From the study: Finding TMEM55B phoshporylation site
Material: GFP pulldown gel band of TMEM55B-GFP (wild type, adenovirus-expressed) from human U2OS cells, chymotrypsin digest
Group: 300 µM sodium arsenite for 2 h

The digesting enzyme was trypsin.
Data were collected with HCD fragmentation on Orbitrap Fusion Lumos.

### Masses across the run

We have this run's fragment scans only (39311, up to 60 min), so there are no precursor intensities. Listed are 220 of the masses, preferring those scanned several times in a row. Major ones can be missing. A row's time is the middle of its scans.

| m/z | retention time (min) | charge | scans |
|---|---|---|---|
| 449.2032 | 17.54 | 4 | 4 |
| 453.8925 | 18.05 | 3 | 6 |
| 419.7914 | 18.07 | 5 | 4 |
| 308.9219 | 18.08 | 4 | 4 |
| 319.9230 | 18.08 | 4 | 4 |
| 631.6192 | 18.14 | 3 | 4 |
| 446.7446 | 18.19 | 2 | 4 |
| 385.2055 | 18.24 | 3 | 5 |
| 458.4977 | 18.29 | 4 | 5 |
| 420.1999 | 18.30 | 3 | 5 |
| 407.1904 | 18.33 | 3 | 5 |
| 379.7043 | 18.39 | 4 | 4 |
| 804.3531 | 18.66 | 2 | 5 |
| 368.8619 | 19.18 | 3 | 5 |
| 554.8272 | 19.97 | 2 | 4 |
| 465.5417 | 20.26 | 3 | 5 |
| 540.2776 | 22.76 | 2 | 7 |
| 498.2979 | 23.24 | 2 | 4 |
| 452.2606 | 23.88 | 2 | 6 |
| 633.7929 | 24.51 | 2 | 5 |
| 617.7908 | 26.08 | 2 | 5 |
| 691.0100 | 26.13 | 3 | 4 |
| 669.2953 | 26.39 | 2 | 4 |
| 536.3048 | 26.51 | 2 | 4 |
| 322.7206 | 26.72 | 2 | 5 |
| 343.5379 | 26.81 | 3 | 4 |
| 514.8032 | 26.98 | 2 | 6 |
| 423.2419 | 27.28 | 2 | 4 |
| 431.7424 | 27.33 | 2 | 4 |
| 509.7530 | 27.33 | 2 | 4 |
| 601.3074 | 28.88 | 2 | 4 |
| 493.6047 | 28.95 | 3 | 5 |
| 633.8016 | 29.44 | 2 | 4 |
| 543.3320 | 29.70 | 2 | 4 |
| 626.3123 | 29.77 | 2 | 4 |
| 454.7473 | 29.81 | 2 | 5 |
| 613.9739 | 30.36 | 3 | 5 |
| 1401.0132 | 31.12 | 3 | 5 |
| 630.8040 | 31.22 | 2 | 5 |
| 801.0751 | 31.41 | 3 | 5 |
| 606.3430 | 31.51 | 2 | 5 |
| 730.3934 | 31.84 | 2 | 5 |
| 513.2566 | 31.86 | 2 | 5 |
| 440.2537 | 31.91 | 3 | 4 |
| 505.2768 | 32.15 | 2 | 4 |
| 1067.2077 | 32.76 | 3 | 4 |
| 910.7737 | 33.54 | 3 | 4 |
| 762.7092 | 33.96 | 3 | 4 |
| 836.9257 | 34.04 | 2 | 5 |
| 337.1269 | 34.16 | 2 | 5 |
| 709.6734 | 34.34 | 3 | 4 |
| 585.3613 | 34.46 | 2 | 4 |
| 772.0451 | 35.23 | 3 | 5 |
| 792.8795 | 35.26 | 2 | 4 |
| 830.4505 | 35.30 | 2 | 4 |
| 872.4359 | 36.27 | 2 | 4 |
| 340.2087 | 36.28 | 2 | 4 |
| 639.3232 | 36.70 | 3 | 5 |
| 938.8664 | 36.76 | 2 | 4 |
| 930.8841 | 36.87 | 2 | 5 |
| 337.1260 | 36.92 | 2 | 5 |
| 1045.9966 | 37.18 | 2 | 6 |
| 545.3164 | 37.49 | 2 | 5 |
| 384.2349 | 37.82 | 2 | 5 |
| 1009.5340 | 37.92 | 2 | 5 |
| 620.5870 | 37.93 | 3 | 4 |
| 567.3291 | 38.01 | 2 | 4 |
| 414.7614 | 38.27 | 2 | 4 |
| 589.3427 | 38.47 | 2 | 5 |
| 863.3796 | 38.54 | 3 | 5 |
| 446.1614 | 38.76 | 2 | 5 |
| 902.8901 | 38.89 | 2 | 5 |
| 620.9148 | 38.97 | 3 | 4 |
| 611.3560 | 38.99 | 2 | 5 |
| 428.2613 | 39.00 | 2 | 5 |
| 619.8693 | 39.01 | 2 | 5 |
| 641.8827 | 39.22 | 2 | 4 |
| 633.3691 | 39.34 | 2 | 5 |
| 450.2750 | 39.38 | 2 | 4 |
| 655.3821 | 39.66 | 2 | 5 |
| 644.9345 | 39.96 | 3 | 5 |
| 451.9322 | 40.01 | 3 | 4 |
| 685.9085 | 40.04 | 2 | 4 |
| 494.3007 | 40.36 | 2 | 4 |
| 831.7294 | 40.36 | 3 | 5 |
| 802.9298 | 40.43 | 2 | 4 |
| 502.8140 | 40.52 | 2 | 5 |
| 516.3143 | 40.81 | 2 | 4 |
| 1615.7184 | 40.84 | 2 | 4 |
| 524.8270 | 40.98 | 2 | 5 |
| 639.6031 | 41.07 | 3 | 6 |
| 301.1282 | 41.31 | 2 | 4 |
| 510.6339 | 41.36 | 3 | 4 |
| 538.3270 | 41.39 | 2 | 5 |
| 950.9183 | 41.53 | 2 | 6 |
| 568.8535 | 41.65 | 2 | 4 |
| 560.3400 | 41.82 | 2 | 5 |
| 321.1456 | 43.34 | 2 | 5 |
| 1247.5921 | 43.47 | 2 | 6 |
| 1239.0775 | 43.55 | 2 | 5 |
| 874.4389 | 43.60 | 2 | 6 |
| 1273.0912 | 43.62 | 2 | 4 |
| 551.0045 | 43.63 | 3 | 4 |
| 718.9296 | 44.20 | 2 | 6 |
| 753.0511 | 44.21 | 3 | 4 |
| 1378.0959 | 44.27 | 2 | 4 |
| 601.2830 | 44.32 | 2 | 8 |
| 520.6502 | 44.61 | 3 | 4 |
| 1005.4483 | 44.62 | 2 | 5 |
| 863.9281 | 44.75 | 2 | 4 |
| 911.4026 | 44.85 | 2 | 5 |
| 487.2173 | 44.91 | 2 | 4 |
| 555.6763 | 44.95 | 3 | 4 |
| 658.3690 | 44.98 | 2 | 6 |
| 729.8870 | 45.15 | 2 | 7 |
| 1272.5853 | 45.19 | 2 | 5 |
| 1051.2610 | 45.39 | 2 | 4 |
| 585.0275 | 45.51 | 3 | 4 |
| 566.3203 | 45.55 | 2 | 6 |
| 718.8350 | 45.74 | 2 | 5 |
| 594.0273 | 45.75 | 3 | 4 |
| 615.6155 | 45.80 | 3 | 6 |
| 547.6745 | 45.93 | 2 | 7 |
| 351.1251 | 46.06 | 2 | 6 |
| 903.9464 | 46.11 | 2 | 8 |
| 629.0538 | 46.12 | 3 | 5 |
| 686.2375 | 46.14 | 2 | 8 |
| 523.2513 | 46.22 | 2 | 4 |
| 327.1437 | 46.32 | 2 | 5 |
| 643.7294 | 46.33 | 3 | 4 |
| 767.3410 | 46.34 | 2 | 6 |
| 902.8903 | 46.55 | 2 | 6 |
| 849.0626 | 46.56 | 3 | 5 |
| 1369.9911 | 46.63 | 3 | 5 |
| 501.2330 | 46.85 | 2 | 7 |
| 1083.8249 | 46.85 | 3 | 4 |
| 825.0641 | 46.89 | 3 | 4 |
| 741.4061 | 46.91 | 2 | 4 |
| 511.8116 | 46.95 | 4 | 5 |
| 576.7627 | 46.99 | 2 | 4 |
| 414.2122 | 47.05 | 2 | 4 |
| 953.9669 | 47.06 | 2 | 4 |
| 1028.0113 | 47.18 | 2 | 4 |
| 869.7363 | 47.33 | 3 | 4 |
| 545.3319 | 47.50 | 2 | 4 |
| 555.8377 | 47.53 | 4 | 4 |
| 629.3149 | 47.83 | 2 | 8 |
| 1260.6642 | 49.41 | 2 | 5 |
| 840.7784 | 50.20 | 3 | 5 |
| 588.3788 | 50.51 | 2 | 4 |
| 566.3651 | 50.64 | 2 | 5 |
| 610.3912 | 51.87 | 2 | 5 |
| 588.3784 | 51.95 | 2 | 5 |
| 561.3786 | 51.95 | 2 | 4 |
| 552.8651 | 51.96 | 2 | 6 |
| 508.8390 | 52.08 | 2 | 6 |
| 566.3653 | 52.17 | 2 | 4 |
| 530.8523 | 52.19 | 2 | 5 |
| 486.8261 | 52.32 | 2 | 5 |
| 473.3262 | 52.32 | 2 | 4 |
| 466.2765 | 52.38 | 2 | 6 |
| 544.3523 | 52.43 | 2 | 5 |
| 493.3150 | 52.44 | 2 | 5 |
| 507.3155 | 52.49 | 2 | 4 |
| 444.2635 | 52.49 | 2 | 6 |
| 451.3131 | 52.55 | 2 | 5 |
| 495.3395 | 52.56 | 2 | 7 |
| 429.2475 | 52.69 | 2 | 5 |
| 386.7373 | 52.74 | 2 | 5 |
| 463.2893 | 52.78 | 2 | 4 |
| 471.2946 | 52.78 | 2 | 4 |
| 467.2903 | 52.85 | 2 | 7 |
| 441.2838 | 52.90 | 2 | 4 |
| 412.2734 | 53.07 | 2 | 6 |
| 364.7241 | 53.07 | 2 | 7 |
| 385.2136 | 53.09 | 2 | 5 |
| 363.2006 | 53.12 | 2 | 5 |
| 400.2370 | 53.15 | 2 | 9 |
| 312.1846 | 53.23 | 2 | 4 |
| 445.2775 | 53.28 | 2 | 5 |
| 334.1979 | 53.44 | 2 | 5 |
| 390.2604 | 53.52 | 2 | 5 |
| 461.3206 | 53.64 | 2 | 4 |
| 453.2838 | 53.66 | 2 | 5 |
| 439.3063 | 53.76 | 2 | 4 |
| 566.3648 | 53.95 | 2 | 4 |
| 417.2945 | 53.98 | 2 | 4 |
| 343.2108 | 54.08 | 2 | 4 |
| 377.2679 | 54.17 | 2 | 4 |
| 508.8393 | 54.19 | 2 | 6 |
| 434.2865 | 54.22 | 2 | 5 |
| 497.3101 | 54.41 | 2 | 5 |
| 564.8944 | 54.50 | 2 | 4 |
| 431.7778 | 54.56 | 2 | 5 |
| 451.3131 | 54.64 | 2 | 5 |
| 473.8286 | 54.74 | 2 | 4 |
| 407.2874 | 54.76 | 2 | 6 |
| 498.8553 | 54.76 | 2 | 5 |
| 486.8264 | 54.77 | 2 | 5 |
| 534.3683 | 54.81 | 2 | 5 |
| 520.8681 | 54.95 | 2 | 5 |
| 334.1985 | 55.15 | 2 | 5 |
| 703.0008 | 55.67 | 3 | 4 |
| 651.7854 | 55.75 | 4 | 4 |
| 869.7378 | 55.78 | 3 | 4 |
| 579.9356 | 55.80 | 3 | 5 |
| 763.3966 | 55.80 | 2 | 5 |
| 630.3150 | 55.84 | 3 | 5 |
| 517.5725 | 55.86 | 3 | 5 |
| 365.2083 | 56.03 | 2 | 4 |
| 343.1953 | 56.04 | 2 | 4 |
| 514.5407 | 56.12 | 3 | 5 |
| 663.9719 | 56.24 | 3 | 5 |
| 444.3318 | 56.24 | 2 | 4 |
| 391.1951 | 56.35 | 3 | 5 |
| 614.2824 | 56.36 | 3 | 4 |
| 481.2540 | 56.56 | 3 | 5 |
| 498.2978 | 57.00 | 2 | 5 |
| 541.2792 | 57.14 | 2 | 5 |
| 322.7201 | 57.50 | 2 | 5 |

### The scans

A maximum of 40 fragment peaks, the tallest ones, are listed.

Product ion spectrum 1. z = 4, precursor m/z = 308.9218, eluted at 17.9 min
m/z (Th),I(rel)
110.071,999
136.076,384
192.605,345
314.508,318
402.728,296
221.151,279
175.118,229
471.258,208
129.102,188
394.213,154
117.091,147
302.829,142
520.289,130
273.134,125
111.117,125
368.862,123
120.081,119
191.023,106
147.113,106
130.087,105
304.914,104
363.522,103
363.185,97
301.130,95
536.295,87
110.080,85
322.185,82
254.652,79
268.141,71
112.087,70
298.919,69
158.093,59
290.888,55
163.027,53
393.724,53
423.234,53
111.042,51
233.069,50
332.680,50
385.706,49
Labelled peaks: 175.12 (y1), 322.19 (y2), 423.23 (y3), 520.29 (y4), 402.73 (y6++), 471.26 (y7++), 314.51 (y7+++), 368.86 (y8+++), 158.09 (y1-NH3), 393.72 (y6-H2O++), 394.21 (y6-NH3++), 273.13 (internal YH-CO), 301.13 (internal YH), 110.07 (imm. H), 112.09 (imm. R-NH3), 120.08 (imm. F), 136.08 (imm. Y)
Sequence: KYHQRPTFR - 0.99

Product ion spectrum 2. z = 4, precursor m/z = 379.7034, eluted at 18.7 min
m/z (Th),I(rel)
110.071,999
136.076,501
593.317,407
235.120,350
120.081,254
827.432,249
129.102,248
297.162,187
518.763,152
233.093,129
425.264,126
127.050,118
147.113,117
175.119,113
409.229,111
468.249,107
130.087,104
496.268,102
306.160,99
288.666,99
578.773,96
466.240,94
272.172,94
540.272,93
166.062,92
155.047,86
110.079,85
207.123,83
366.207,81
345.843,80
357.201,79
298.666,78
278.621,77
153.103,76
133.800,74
Labelled peaks: 175.12 (y1), 272.17 (y2), 409.23 (y3), 496.27 (y4), 593.32 (y5), 297.16 (y5++), 827.43 (y7), 345.84 (y9+++), 366.21 (b4-H2O), 207.12 (internal PH-CO), 235.12 (internal PH), 540.27 (internal PHAPH), 110.07 (imm. H)
Sequence: AQLAPHAPHPSHPR - 0.99

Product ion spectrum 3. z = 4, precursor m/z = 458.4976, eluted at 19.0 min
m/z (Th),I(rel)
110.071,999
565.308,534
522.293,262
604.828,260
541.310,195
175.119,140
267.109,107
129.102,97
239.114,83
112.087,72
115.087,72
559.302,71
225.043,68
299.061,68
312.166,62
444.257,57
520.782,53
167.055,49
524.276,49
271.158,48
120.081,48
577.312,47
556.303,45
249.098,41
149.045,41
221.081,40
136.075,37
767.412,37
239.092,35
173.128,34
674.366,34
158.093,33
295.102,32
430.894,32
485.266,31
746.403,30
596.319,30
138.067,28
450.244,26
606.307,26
Labelled peaks: 175.12 (y1), 444.26 (y4), 541.31 (y5), 271.16 (y5++), 485.27 (y9++), 520.78 (y10++), 556.30 (y11++), 604.83 (y12++), 522.29 (y15+++), 565.31 (y16+++), 267.11 (b2), 312.17 (b5++), 524.28 (b10++), 430.89 (b12+++), 158.09 (y1-NH3), 767.41 (y7-NH3), 596.32 (y12-NH3++), 674.37 (y13-NH3++), 249.10 (b2-H2O), 606.31 (b5-NH3), 239.11 (a2), 110.07 (imm. H), 112.09 (imm. R-NH3)
Sequence: HESLRPAAGQSRPPTAR - 0.99

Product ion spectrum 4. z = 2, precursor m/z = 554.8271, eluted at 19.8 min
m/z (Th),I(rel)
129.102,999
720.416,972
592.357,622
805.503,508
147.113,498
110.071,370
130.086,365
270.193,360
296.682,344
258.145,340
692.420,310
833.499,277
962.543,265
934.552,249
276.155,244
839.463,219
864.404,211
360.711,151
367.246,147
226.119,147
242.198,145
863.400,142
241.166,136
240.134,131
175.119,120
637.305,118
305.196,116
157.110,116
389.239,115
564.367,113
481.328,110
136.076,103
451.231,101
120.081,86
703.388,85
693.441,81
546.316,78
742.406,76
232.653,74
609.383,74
Labelled peaks: 147.11 (y1), 276.16 (y2), 389.24 (y3), 742.41 (y6), 839.46 (y7), 270.19 (b2), 367.25 (b3), 232.65 (b4++), 592.36 (b5), 296.68 (b5++), 720.42 (b6), 360.71 (b6++), 833.50 (b7), 962.54 (b8), 129.10 (y1-H2O), 130.09 (y1-NH3), 258.15 (y2-H2O), 703.39 (b6-NH3), 242.20 (a2), 692.42 (a6), 805.50 (a7), 934.55 (a8), 546.32 (precursor-NH3++), 226.12 (internal PQ), 451.23 (internal PPQQ)
Sequence: RLPPQQIEK - 0.99

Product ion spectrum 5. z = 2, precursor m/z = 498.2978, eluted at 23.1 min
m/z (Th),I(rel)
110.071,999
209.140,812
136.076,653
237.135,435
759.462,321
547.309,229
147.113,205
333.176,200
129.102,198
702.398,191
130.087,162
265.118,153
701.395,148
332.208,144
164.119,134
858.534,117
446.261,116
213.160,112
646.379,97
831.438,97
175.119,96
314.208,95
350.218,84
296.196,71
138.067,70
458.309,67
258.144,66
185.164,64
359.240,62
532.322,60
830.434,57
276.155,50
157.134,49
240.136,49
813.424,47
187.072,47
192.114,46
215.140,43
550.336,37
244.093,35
Labelled peaks: 147.11 (y1), 276.16 (y2), 333.18 (y3), 446.26 (y4), 547.31 (y5), 646.38 (y6), 759.46 (y7), 858.53 (y8), 237.14 (b2), 350.22 (b3), 550.34 (b5), 129.10 (y1-H2O), 130.09 (y1-NH3), 258.14 (y2-H2O), 532.32 (b5-H2O), 209.14 (a2), 185.16 (internal VL-CO), 187.07 (internal GE), 213.16 (internal VL), 215.14 (internal TL), 296.20 (internal LVT-H2O), 314.21 (internal LVT), 110.07 (imm. H)
Sequence: HVLVTLGEK - 0.99
Probably co-isolated: YENEVALR, charge 2, m/z 497.25; its peaks: 175.12 (y1), 359.24 (y3), 458.31 (y4), 701.40 (y6), 830.43 (y7)

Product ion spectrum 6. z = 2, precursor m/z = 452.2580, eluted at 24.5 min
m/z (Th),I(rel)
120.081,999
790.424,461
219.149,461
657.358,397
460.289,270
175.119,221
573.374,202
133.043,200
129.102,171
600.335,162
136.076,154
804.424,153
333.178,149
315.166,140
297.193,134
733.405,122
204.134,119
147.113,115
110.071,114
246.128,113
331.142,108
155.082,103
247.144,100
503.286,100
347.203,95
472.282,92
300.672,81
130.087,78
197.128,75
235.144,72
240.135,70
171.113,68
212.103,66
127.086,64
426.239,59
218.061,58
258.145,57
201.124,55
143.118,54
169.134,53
Labelled peaks: 175.12 (y1), 347.20 (y3), 460.29 (y4), 573.37 (y5), 733.41 (y6), 790.42 (y7), 171.11 (b2), 331.14 (b3), 143.12 (a2), 133.04 (imm. C(cam))
Sequence: IGC[Carbamidomethyl]IITAR - 0.99

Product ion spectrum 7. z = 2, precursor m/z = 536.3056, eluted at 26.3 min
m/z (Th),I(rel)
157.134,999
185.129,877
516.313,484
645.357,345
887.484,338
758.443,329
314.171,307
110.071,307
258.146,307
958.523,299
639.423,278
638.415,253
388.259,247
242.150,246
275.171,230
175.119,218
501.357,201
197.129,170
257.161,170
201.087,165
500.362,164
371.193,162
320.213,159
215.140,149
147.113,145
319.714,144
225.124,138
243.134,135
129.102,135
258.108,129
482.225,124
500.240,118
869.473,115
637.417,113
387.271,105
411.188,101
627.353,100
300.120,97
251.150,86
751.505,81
Labelled peaks: 147.11 (y1), 275.17 (y2), 388.26 (y3), 516.31 (y5), 645.36 (y6), 758.44 (y7), 887.48 (y8), 958.52 (y9), 185.13 (b2), 314.17 (b3), 129.10 (y1-H2O), 257.16 (y2-H2O), 258.15 (y2-NH3), 627.35 (y6-H2O), 869.47 (y8-H2O), 157.13 (a2), 201.09 (internal AE), 215.14 (internal EL-CO), 225.12 (internal EL-H2O), 242.15 (internal LQ), 243.13 (internal EL), 258.11 (internal EGA), 371.19 (internal LEGA)
Sequence: LAELEGALQK - 0.99

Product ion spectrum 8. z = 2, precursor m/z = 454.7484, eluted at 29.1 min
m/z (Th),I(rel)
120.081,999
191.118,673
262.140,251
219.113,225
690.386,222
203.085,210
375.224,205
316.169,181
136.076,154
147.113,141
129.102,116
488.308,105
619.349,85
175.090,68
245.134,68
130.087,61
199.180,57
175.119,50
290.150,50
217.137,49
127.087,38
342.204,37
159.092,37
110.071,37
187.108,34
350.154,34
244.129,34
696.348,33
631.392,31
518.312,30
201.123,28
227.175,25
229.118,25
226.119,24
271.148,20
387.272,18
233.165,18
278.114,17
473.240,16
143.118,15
Labelled peaks: 147.11 (y1), 262.14 (y2), 375.22 (y3), 488.31 (y4), 619.35 (y5), 690.39 (y6), 219.11 (b2), 290.15 (b3), 129.10 (y1-H2O), 130.09 (y1-NH3), 244.13 (y2-H2O), 191.12 (a2), 175.09 (internal AM-CO), 199.18 (internal II-CO), 201.12 (internal ID-CO), 203.09 (internal AM), 217.14 (internal MI-CO), 227.18 (internal II), 229.12 (internal ID), 245.13 (internal MI), 316.17 (internal AMI), 342.20 (internal IID), 350.15 (internal FAM), 473.24 (internal MIID), 120.08 (imm. F)
Sequence: AFAMIIDK - 0.99

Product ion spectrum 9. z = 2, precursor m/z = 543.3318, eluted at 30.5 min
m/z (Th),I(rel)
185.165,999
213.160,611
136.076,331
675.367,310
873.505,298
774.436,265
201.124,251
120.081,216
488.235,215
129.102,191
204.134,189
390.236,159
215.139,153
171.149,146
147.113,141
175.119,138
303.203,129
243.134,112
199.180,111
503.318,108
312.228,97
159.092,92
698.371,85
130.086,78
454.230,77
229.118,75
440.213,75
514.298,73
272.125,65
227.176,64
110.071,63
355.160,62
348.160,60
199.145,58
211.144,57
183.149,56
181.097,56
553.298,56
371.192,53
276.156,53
Labelled peaks: 147.11 (y1), 204.13 (y2), 303.20 (y3), 390.24 (y4), 503.32 (y5), 675.37 (y7), 774.44 (y8), 873.51 (y9), 213.16 (b2), 312.23 (b3), 129.10 (y1-H2O), 130.09 (y1-NH3), 185.17 (a2), 171.15 (internal VV-CO), 199.15 (internal VV), 201.12 (internal LS), 229.12 (internal DL), 272.13 (internal VGD), 371.19 (internal VVGD)
Sequence: VIVVGDLSVGK - 0.99

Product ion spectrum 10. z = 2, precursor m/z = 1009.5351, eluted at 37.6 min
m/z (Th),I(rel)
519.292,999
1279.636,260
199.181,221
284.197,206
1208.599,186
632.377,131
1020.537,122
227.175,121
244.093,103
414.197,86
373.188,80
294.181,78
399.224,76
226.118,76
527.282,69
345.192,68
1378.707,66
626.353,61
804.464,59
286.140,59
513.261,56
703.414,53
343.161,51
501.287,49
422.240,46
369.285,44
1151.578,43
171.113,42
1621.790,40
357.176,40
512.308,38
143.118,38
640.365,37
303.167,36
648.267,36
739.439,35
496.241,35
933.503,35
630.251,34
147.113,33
Labelled peaks: 147.11 (y1), 294.18 (y2), 422.24 (y4), 519.29 (y5), 632.38 (y6), 703.41 (y7), 804.46 (y8), 933.50 (y9), 1020.54 (y10), 1151.58 (y11), 1208.60 (y12), 1279.64 (y13), 1378.71 (y14), 1621.79 (y16), 227.18 (b2), 284.20 (b3), 512.31 (b5), 640.37 (b6), 739.44 (b7), 199.18 (a2), 143.12 (internal IG-CO), 171.11 (internal IG), 226.12 (internal PGA), 244.09 (internal DQ), 286.14 (internal GLD), 343.16 (internal DQV), 357.18 (internal LDQ), 373.19 (internal PGAF), 399.22 (internal IGLD), 414.20 (internal GLDQ)
Sequence: IIGLDQVAGMSETALPGAFK - 0.99

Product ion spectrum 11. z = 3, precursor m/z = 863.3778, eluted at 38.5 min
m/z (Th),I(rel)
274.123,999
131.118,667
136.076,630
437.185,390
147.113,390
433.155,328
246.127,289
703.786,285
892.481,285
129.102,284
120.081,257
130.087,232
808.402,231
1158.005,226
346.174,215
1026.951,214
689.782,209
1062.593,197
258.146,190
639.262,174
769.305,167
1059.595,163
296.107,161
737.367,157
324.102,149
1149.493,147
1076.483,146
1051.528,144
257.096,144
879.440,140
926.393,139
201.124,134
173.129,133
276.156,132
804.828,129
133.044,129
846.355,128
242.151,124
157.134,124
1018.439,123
Labelled peaks: 147.11 (y1), 276.16 (y2), 737.37 (y7), 808.40 (y8), 879.44 (y9), 1051.53 (y11), 1026.95 (y19++), 1076.48 (y20++), 1158.01 (y21++), 274.12 (b2), 437.19 (b3), 129.10 (y1-H2O), 130.09 (y1-NH3), 258.15 (y2-H2O), 1018.44 (y19-NH3++), 1149.49 (y21-NH3++), 246.13 (a2), 173.13 (internal SL-CO), 201.12 (internal SL), 296.11 (internal C[Carbamidomethyl]Y-CO), 324.10 (internal C[Carbamidomethyl]Y), 120.08 (imm. F), 133.04 (imm. C(cam)), 136.08 (imm. Y)
Sequence: LC[Carbamidomethyl]YVALDFEQEMATAASSSSLEK and a calcium ion in place of two protons (+37.947 Da), position not fixed by the fragments - 0.40

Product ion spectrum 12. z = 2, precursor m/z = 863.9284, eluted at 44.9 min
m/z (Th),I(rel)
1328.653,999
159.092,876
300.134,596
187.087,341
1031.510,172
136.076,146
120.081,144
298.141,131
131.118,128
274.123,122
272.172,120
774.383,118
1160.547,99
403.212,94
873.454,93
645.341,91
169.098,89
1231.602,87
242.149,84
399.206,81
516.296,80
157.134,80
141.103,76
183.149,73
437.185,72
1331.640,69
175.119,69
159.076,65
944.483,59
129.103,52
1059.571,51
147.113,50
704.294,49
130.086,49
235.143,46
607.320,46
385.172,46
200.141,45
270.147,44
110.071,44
Labelled peaks: 175.12 (y1), 272.17 (y2), 403.21 (y3), 516.30 (y4), 645.34 (y5), 774.38 (y6), 873.45 (y7), 944.48 (y8), 1031.51 (y9), 1160.55 (y10), 1231.60 (y11), 1328.65 (y12), 300.13 (b2), 399.21 (b3), 141.10 (internal PA-CO), 159.08 (internal SA), 169.10 (internal PA), 298.14 (internal PAE), 385.17 (internal PAES), 159.09 (imm. W)
Sequence: [Acetyl]-AWVPAESAVEELMPR - 0.99

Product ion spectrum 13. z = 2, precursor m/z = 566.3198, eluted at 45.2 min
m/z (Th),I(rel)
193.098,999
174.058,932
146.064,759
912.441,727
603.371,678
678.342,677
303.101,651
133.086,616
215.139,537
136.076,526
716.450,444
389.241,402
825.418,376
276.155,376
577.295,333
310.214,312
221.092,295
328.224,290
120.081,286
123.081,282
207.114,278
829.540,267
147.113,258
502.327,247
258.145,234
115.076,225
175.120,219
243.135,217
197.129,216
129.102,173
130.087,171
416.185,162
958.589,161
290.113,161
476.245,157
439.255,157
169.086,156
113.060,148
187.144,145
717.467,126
Labelled peaks: 147.11 (y1), 276.16 (y2), 389.24 (y3), 502.33 (y4), 603.37 (y5), 716.45 (y6), 829.54 (y7), 958.59 (y8), 174.06 (b1), 303.10 (b2), 416.19 (b3), 129.10 (y1-H2O), 130.09 (y1-NH3), 258.15 (y2-H2O), 146.06 (a1), 310.21 (internal LIT-H2O), 328.22 (internal LIT)
Sequence: [Acetyl]-MELITILEK - 0.99
Probably co-isolated: GYSFTTTAER, charge 2, m/z 566.77; its peaks: 175.12 (y1), 221.09 (b2), 476.25 (y4), 577.30 (y5), 678.34 (y6), 912.44 (y8)

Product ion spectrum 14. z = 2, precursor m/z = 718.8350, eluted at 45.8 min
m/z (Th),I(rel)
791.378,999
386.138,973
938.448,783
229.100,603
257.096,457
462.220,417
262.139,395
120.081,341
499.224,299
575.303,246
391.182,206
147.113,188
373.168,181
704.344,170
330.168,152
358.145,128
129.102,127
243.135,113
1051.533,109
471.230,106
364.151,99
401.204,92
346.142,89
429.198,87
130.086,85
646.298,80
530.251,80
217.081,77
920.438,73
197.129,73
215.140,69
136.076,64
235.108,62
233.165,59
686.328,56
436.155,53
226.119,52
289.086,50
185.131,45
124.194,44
Labelled peaks: 147.11 (y1), 262.14 (y2), 391.18 (y3), 462.22 (y4), 575.30 (y5), 704.34 (y6), 791.38 (y7), 938.45 (y8), 1051.53 (y9), 257.10 (b2), 386.14 (b3), 499.22 (b4), 646.30 (b5), 129.10 (y1-H2O), 130.09 (y1-NH3), 373.17 (y3-H2O), 920.44 (y8-H2O), 229.10 (a2), 358.15 (a3), 471.23 (a4), 185.13 (internal LA), 215.14 (internal LE-CO), 217.08 (internal SE), 235.11 (internal FS), 243.14 (internal LE), 330.17 (internal SEL), 346.14 (internal FSE-H2O), 364.15 (internal FSE), 401.20 (internal SELA), 429.20 (internal LAED), 120.08 (imm. F)
Sequence: C[Pyro-carbamidomethyl]LELFSELAEDK - 0.75

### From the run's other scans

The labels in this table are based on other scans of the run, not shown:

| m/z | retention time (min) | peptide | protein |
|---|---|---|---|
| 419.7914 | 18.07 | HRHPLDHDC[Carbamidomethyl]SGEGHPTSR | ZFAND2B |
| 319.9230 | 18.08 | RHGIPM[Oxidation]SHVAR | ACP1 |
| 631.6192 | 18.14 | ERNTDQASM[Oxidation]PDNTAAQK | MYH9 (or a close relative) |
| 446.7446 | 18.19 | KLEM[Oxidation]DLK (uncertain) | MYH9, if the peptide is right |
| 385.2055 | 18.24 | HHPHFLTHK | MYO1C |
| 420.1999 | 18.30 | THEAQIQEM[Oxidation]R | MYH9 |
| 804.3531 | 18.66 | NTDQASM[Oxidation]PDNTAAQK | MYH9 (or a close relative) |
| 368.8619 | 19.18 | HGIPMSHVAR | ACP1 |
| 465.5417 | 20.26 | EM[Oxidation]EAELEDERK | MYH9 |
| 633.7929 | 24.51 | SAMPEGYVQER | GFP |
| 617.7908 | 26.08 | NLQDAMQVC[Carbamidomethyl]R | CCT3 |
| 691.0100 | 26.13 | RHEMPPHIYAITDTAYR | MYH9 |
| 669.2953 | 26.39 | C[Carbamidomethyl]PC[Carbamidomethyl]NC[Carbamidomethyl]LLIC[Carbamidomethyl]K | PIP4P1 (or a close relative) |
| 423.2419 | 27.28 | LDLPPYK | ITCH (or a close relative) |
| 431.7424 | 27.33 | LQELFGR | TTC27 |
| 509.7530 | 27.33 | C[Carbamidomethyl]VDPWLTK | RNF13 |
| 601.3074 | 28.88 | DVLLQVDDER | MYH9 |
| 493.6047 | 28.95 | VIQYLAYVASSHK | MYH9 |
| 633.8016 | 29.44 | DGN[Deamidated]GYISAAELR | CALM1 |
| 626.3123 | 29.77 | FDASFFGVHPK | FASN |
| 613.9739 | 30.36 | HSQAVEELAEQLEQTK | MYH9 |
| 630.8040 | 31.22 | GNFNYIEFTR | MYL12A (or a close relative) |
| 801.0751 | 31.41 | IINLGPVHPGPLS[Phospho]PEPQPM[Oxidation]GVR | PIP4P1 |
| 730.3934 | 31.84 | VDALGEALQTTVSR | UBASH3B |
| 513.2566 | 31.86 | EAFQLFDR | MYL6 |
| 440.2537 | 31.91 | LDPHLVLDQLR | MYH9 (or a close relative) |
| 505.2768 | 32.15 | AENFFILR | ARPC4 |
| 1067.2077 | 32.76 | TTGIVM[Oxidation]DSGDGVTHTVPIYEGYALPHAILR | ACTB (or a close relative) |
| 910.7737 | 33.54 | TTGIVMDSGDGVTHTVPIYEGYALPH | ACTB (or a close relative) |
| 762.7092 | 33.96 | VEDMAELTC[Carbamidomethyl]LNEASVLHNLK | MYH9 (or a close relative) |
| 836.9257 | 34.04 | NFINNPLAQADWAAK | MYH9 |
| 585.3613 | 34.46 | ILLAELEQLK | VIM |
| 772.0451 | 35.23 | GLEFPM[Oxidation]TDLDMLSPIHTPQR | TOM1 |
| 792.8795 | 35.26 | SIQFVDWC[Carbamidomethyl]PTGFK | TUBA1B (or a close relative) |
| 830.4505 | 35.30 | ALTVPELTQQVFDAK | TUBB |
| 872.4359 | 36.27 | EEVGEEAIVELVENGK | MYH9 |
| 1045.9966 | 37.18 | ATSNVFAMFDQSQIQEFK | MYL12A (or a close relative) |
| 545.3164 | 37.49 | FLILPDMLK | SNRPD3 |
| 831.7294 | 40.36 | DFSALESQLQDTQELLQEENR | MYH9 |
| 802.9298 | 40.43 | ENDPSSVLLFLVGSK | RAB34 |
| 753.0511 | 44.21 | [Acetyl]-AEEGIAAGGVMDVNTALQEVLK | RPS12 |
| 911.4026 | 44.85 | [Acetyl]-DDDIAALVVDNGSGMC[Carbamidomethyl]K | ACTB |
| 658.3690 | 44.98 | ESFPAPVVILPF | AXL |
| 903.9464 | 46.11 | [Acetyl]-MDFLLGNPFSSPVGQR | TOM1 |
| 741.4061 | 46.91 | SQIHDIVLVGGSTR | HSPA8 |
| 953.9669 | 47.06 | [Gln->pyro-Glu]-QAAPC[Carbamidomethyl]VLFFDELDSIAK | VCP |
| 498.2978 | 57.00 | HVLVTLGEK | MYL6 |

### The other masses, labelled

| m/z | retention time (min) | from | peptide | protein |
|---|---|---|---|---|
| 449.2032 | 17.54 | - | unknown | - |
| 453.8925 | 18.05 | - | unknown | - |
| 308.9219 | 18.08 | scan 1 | KYHQRPTFR | FLNB |
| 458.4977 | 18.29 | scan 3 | HESLRPAAGQSRPPTAR | APPL1 |
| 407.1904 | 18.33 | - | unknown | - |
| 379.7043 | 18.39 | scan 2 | AQLAPHAPHPSHPR | STIM2 |
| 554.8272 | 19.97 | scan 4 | RLPPQQIEK | CAPZB |
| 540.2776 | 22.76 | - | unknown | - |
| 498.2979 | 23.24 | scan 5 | HVLVTLGEK | MYL6 |
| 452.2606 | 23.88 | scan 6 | IGC[Carbamidomethyl]IITAR | AIMP1 |
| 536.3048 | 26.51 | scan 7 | LAELEGALQK | KRT81 (or a close relative), a contaminant |
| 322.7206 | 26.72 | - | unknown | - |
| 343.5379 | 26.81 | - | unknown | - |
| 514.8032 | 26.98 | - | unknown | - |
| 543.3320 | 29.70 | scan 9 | VIVVGDLSVGK | RAB34 |
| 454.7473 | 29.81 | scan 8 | AFAMIIDK | PCBP1 (or a close relative) |
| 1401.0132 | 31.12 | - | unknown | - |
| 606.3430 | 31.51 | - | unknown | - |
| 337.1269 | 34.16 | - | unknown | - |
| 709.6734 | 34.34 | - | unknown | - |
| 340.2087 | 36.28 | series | likely a PEG-type polymer or detergent, in a series with steps of C2H4O | - |
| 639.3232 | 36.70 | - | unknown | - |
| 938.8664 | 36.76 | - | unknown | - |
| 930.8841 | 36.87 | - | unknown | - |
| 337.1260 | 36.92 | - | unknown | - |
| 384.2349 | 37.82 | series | likely a PEG-type polymer or detergent, in a series with steps of C2H4O | - |
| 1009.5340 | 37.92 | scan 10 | IIGLDQVAGMSETALPGAFK | MYH9 |
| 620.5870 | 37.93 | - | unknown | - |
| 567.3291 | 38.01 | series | likely a PEG-type polymer or detergent, in a series with steps of C2H4O | - |
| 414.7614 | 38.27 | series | likely a PEG-type polymer or detergent, in a series with steps of C2H4O | - |
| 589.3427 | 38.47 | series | likely a PEG-type polymer or detergent, in a series with steps of C2H4O | - |
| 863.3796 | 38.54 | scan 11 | LC[Carbamidomethyl]YVALDFEQEMATAASSSSLEK, carrying a calcium ion in place of two protons (+37.947 Da) at an undetermined site (only a guess) | ACTB (or a close relative), if the peptide is right |
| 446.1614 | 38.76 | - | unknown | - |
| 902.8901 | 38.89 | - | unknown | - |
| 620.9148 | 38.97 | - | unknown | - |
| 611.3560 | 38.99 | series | likely a PEG-type polymer or detergent, in a series with steps of C2H4O | - |
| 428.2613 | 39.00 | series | likely a PEG-type polymer or detergent, in a series with steps of C2H4O | - |
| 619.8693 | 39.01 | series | likely a PEG-type polymer or detergent, in a series with steps of C2H4O | - |
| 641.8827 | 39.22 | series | likely a PEG-type polymer or detergent, in a series with steps of C2H4O | - |
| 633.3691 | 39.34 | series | likely a PEG-type polymer or detergent, in a series with steps of C2H4O | - |
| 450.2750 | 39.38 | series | likely a PEG-type polymer or detergent, in a series with steps of C2H4O | - |
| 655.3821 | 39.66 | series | likely a PEG-type polymer or detergent, in a series with steps of C2H4O | - |
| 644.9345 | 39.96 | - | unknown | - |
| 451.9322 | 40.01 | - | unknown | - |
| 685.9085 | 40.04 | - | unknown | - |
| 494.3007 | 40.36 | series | likely a PEG-type polymer or detergent, in a series with steps of C2H4O | - |
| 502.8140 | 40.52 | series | likely a PEG-type polymer or detergent, in a series with steps of C2H4O | - |
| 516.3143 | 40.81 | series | likely a PEG-type polymer or detergent, in a series with steps of C2H4O | - |
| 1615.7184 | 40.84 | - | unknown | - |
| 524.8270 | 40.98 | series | likely a PEG-type polymer or detergent, in a series with steps of C2H4O | - |
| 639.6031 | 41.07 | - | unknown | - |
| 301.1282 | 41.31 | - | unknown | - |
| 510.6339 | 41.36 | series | likely a PEG-type polymer or detergent, in a series with steps of C2H4O | - |
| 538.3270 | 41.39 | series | likely a PEG-type polymer or detergent, in a series with steps of C2H4O | - |
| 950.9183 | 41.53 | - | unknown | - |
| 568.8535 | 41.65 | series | likely a PEG-type polymer or detergent, in a series with steps of C2H4O | - |
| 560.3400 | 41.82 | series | likely a PEG-type polymer or detergent, in a series with steps of C2H4O | - |
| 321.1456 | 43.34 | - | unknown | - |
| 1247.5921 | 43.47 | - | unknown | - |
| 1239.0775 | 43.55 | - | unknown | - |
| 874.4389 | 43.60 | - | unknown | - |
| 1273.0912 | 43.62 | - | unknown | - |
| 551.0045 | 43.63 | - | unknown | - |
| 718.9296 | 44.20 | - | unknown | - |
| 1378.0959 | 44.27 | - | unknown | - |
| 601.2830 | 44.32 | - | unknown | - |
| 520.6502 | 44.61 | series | likely a PEG-type polymer or detergent, in a series with steps of C2H4O | - |
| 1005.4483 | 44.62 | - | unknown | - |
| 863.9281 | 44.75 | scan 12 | [Acetyl]-AWVPAESAVEELMPR | GEMIN2 |
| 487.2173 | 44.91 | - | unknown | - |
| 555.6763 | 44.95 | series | likely a PEG-type polymer or detergent, in a series with steps of C2H4O | - |
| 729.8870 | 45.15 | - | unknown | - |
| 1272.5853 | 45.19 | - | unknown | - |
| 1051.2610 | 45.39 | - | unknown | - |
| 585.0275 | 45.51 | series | likely a PEG-type polymer or detergent, in a series with steps of C2H4O | - |
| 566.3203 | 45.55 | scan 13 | [Acetyl]-MELITILEK | KPNB1 |
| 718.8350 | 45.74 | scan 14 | C[Pyro-carbamidomethyl]LELFSELAEDK (uncertain) | HSP90AB1, if the peptide is right |
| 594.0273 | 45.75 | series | likely a PEG-type polymer or detergent, in a series with steps of C2H4O | - |
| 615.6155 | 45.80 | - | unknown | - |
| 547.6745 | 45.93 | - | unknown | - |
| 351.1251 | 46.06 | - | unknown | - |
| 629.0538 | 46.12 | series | likely a PEG-type polymer or detergent, in a series with steps of C2H4O | - |
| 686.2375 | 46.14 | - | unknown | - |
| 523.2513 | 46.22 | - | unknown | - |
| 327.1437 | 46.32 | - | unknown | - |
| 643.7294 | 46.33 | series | likely a PEG-type polymer or detergent, in a series with steps of C2H4O | - |
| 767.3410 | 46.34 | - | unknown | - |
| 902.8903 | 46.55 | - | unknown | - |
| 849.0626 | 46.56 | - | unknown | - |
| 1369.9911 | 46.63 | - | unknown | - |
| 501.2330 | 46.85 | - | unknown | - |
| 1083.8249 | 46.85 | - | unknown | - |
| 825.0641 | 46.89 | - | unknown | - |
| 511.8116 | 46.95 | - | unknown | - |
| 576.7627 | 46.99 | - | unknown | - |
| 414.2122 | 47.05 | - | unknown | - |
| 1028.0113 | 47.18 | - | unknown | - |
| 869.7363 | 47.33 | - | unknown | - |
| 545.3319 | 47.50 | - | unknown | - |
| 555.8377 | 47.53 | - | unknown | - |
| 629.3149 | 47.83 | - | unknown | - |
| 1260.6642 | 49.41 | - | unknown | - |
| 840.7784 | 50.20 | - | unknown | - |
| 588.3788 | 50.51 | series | likely a PEG-type polymer or detergent, in a series with steps of C2H4O | - |
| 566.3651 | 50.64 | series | likely a PEG-type polymer or detergent, in a series with steps of C2H4O | - |
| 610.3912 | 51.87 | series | likely a PEG-type polymer or detergent, in a series with steps of C2H4O | - |
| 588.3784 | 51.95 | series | likely a PEG-type polymer or detergent, in a series with steps of C2H4O | - |
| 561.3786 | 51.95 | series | likely a PEG-type polymer or detergent, in a series with steps of C2H4O | - |
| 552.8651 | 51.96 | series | likely a PEG-type polymer or detergent, in a series with steps of C2H4O | - |
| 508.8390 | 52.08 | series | likely a PEG-type polymer or detergent, in a series with steps of C2H4O | - |
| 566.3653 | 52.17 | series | likely a PEG-type polymer or detergent, in a series with steps of C2H4O | - |
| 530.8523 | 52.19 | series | likely a PEG-type polymer or detergent, in a series with steps of C2H4O | - |
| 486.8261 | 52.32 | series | likely a PEG-type polymer or detergent, in a series with steps of C2H4O | - |
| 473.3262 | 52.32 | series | likely a PEG-type polymer or detergent, in a series with steps of C2H4O | - |
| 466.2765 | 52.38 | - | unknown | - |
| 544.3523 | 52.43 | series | likely a PEG-type polymer or detergent, in a series with steps of C2H4O | - |
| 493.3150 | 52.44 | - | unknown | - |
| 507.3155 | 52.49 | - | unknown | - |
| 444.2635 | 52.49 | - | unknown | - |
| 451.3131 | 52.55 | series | likely a PEG-type polymer or detergent, in a series with steps of C2H4O | - |
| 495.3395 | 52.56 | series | likely a PEG-type polymer or detergent, in a series with steps of C2H4O | - |
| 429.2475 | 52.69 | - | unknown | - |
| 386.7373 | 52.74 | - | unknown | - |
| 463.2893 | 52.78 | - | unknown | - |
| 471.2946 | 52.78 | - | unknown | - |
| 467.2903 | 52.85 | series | likely a PEG-type polymer or detergent, in a series with steps of C2H4O | - |
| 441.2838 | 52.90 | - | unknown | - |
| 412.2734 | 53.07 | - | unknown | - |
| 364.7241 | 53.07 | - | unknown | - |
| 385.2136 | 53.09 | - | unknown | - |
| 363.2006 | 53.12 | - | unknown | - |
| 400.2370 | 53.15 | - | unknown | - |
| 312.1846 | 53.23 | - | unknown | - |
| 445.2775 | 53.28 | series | likely a PEG-type polymer or detergent, in a series with steps of C2H4O | - |
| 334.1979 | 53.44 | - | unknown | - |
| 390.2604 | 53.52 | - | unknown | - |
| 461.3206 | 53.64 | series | likely a PEG-type polymer or detergent, in a series with steps of C2H4O | - |
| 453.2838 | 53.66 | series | likely a PEG-type polymer or detergent, in a series with steps of C2H4O | - |
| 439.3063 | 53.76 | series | likely a PEG-type polymer or detergent, in a series with steps of C2H4O | - |
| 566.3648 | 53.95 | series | likely a PEG-type polymer or detergent, in a series with steps of C2H4O | - |
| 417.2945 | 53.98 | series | likely a PEG-type polymer or detergent, in a series with steps of C2H4O | - |
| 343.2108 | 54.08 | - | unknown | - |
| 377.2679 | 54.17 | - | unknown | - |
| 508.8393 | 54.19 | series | likely a PEG-type polymer or detergent, in a series with steps of C2H4O | - |
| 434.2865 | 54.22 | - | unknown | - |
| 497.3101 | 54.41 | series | likely a PEG-type polymer or detergent, in a series with steps of C2H4O | - |
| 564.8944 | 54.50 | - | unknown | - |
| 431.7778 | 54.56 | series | likely a PEG-type polymer or detergent, in a series with steps of C2H4O | - |
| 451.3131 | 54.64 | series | likely a PEG-type polymer or detergent, in a series with steps of C2H4O | - |
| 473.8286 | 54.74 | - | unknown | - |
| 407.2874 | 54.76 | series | likely a PEG-type polymer or detergent, in a series with steps of C2H4O | - |
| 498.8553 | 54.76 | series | likely a PEG-type polymer or detergent, in a series with steps of C2H4O | - |
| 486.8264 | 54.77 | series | likely a PEG-type polymer or detergent, in a series with steps of C2H4O | - |
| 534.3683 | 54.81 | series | likely a PEG-type polymer or detergent, in a series with steps of C2H4O | - |
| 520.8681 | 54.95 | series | likely a PEG-type polymer or detergent, in a series with steps of C2H4O | - |
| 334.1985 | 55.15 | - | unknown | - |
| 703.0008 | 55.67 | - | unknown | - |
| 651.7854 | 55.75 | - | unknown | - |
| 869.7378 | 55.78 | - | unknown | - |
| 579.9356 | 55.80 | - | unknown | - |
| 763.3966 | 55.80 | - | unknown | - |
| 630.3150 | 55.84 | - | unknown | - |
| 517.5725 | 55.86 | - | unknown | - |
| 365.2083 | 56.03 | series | likely a PEG-type polymer or detergent, in a series with steps of C2H4O | - |
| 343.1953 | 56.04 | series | likely a PEG-type polymer or detergent, in a series with steps of C2H4O | - |
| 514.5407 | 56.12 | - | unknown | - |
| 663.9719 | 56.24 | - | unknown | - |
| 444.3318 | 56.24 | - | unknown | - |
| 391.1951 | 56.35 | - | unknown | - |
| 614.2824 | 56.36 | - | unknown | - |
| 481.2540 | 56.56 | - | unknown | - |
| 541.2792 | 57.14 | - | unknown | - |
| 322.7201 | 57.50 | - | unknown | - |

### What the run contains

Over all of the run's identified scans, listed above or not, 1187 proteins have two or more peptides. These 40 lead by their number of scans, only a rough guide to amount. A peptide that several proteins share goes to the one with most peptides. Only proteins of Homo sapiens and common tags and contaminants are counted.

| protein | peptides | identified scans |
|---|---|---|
| Actin, cytoplasmic 1 (ACTB, P60709) | 79 | 1286 |
| Myosin-9 (MYH9, P35579) | 163 | 886 |
| Plectin (PLEC, Q15149) | 175 | 252 |
| Green fluorescent protein (GFP, P42212, Aequorea victoria) | 17 | 249 |
| Filamin-A (FLNA, P21333) | 106 | 218 |
| Alpha-2-HS-glycoprotein (AHSG, P12763, Bos taurus), a common contaminant | 10 | 214 |
| Ubiquitin-ribosomal protein eS31 fusion protein (RPS27A, P62979) | 10 | 202 |
| Type 1 phosphatidylinositol 4,5-bisphosphate 4-phosphatase (PIP4P1, Q86T03) | 17 | 161 |
| Tubulin alpha-1B chain (TUBA1B, P68363) (or a close relative) | 22 | 111 |
| Filamin-B (FLNB, O75369) | 80 | 109 |
| Alpha-actinin-1 (ACTN1, P12814) | 49 | 109 |
| Myosin-10 (MYH10, P35580) | 69 | 108 |
| Heat shock cognate 71 kDa protein (HSPA8, P11142) | 29 | 106 |
| Unconventional myosin-Ic (MYO1C, O00159) | 51 | 105 |
| Keratin, type II cytoskeletal 1 (KRT1, P04264), a common contaminant | 43 | 99 |
| Myosin regulatory light chain 12A (MYL12A, P19105) (or a close relative) | 15 | 94 |
| Filamin-C (FLNC, Q14315) | 63 | 90 |
| Teneurin-3 (TENM3, Q9P273) | 61 | 90 |
| Tubulin beta chain (TUBB, P07437) | 23 | 81 |
| Neuroblast differentiation-associated protein AHNAK (AHNAK, Q09666) | 65 | 78 |
| Vimentin (VIM, P08670) | 33 | 75 |
| Spectrin alpha chain, non-erythrocytic 1 (SPTAN1, Q13813) | 60 | 73 |
| DNA-dependent protein kinase catalytic subunit (PRKDC, P78527) | 65 | 72 |
| Zinc finger CCCH-type antiviral protein 1 (ZC3HAV1, Q7Z2W4) | 37 | 72 |
| Spectrin beta chain, non-erythrocytic 1 (SPTBN1, Q01082) | 58 | 70 |
| Importin subunit beta-1 (KPNB1, Q14974) | 25 | 67 |
| Target of Myb1 membrane trafficking protein (TOM1, O60784) | 17 | 66 |
| E3 ubiquitin-protein ligase Itchy homolog (ITCH, Q96J02) | 37 | 62 |
| Drebrin (DBN1, Q16643) | 25 | 62 |
| Tropomyosin alpha-1 chain (TPM1, P09493) | 27 | 59 |
| Keratin, type I cytoskeletal 9 (KRT9, P35527), a common contaminant | 26 | 59 |
| Alpha-actinin-4 (ACTN4, O43707) | 26 | 58 |
| Epidermal growth factor receptor substrate 15 (EPS15, P42566) | 31 | 57 |
| Unconventional myosin-VI (MYO6, Q9UM54) | 41 | 56 |
| 26S proteasome non-ATPase regulatory subunit 2 (PSMD2, Q13200) | 34 | 55 |
| Heat shock protein HSP 90-beta (HSP90AB1, P08238) | 29 | 55 |
| Tyrosine-protein kinase receptor UFO (AXL, P30530) | 23 | 55 |
| Fatty acid synthase (FASN, P49327) | 45 | 54 |
| Unconventional myosin-Ib (MYO1B, O43795) | 34 | 54 |
| Stalled ribosome sensor GCN1 (GCN1, Q92616) | 46 | 53 |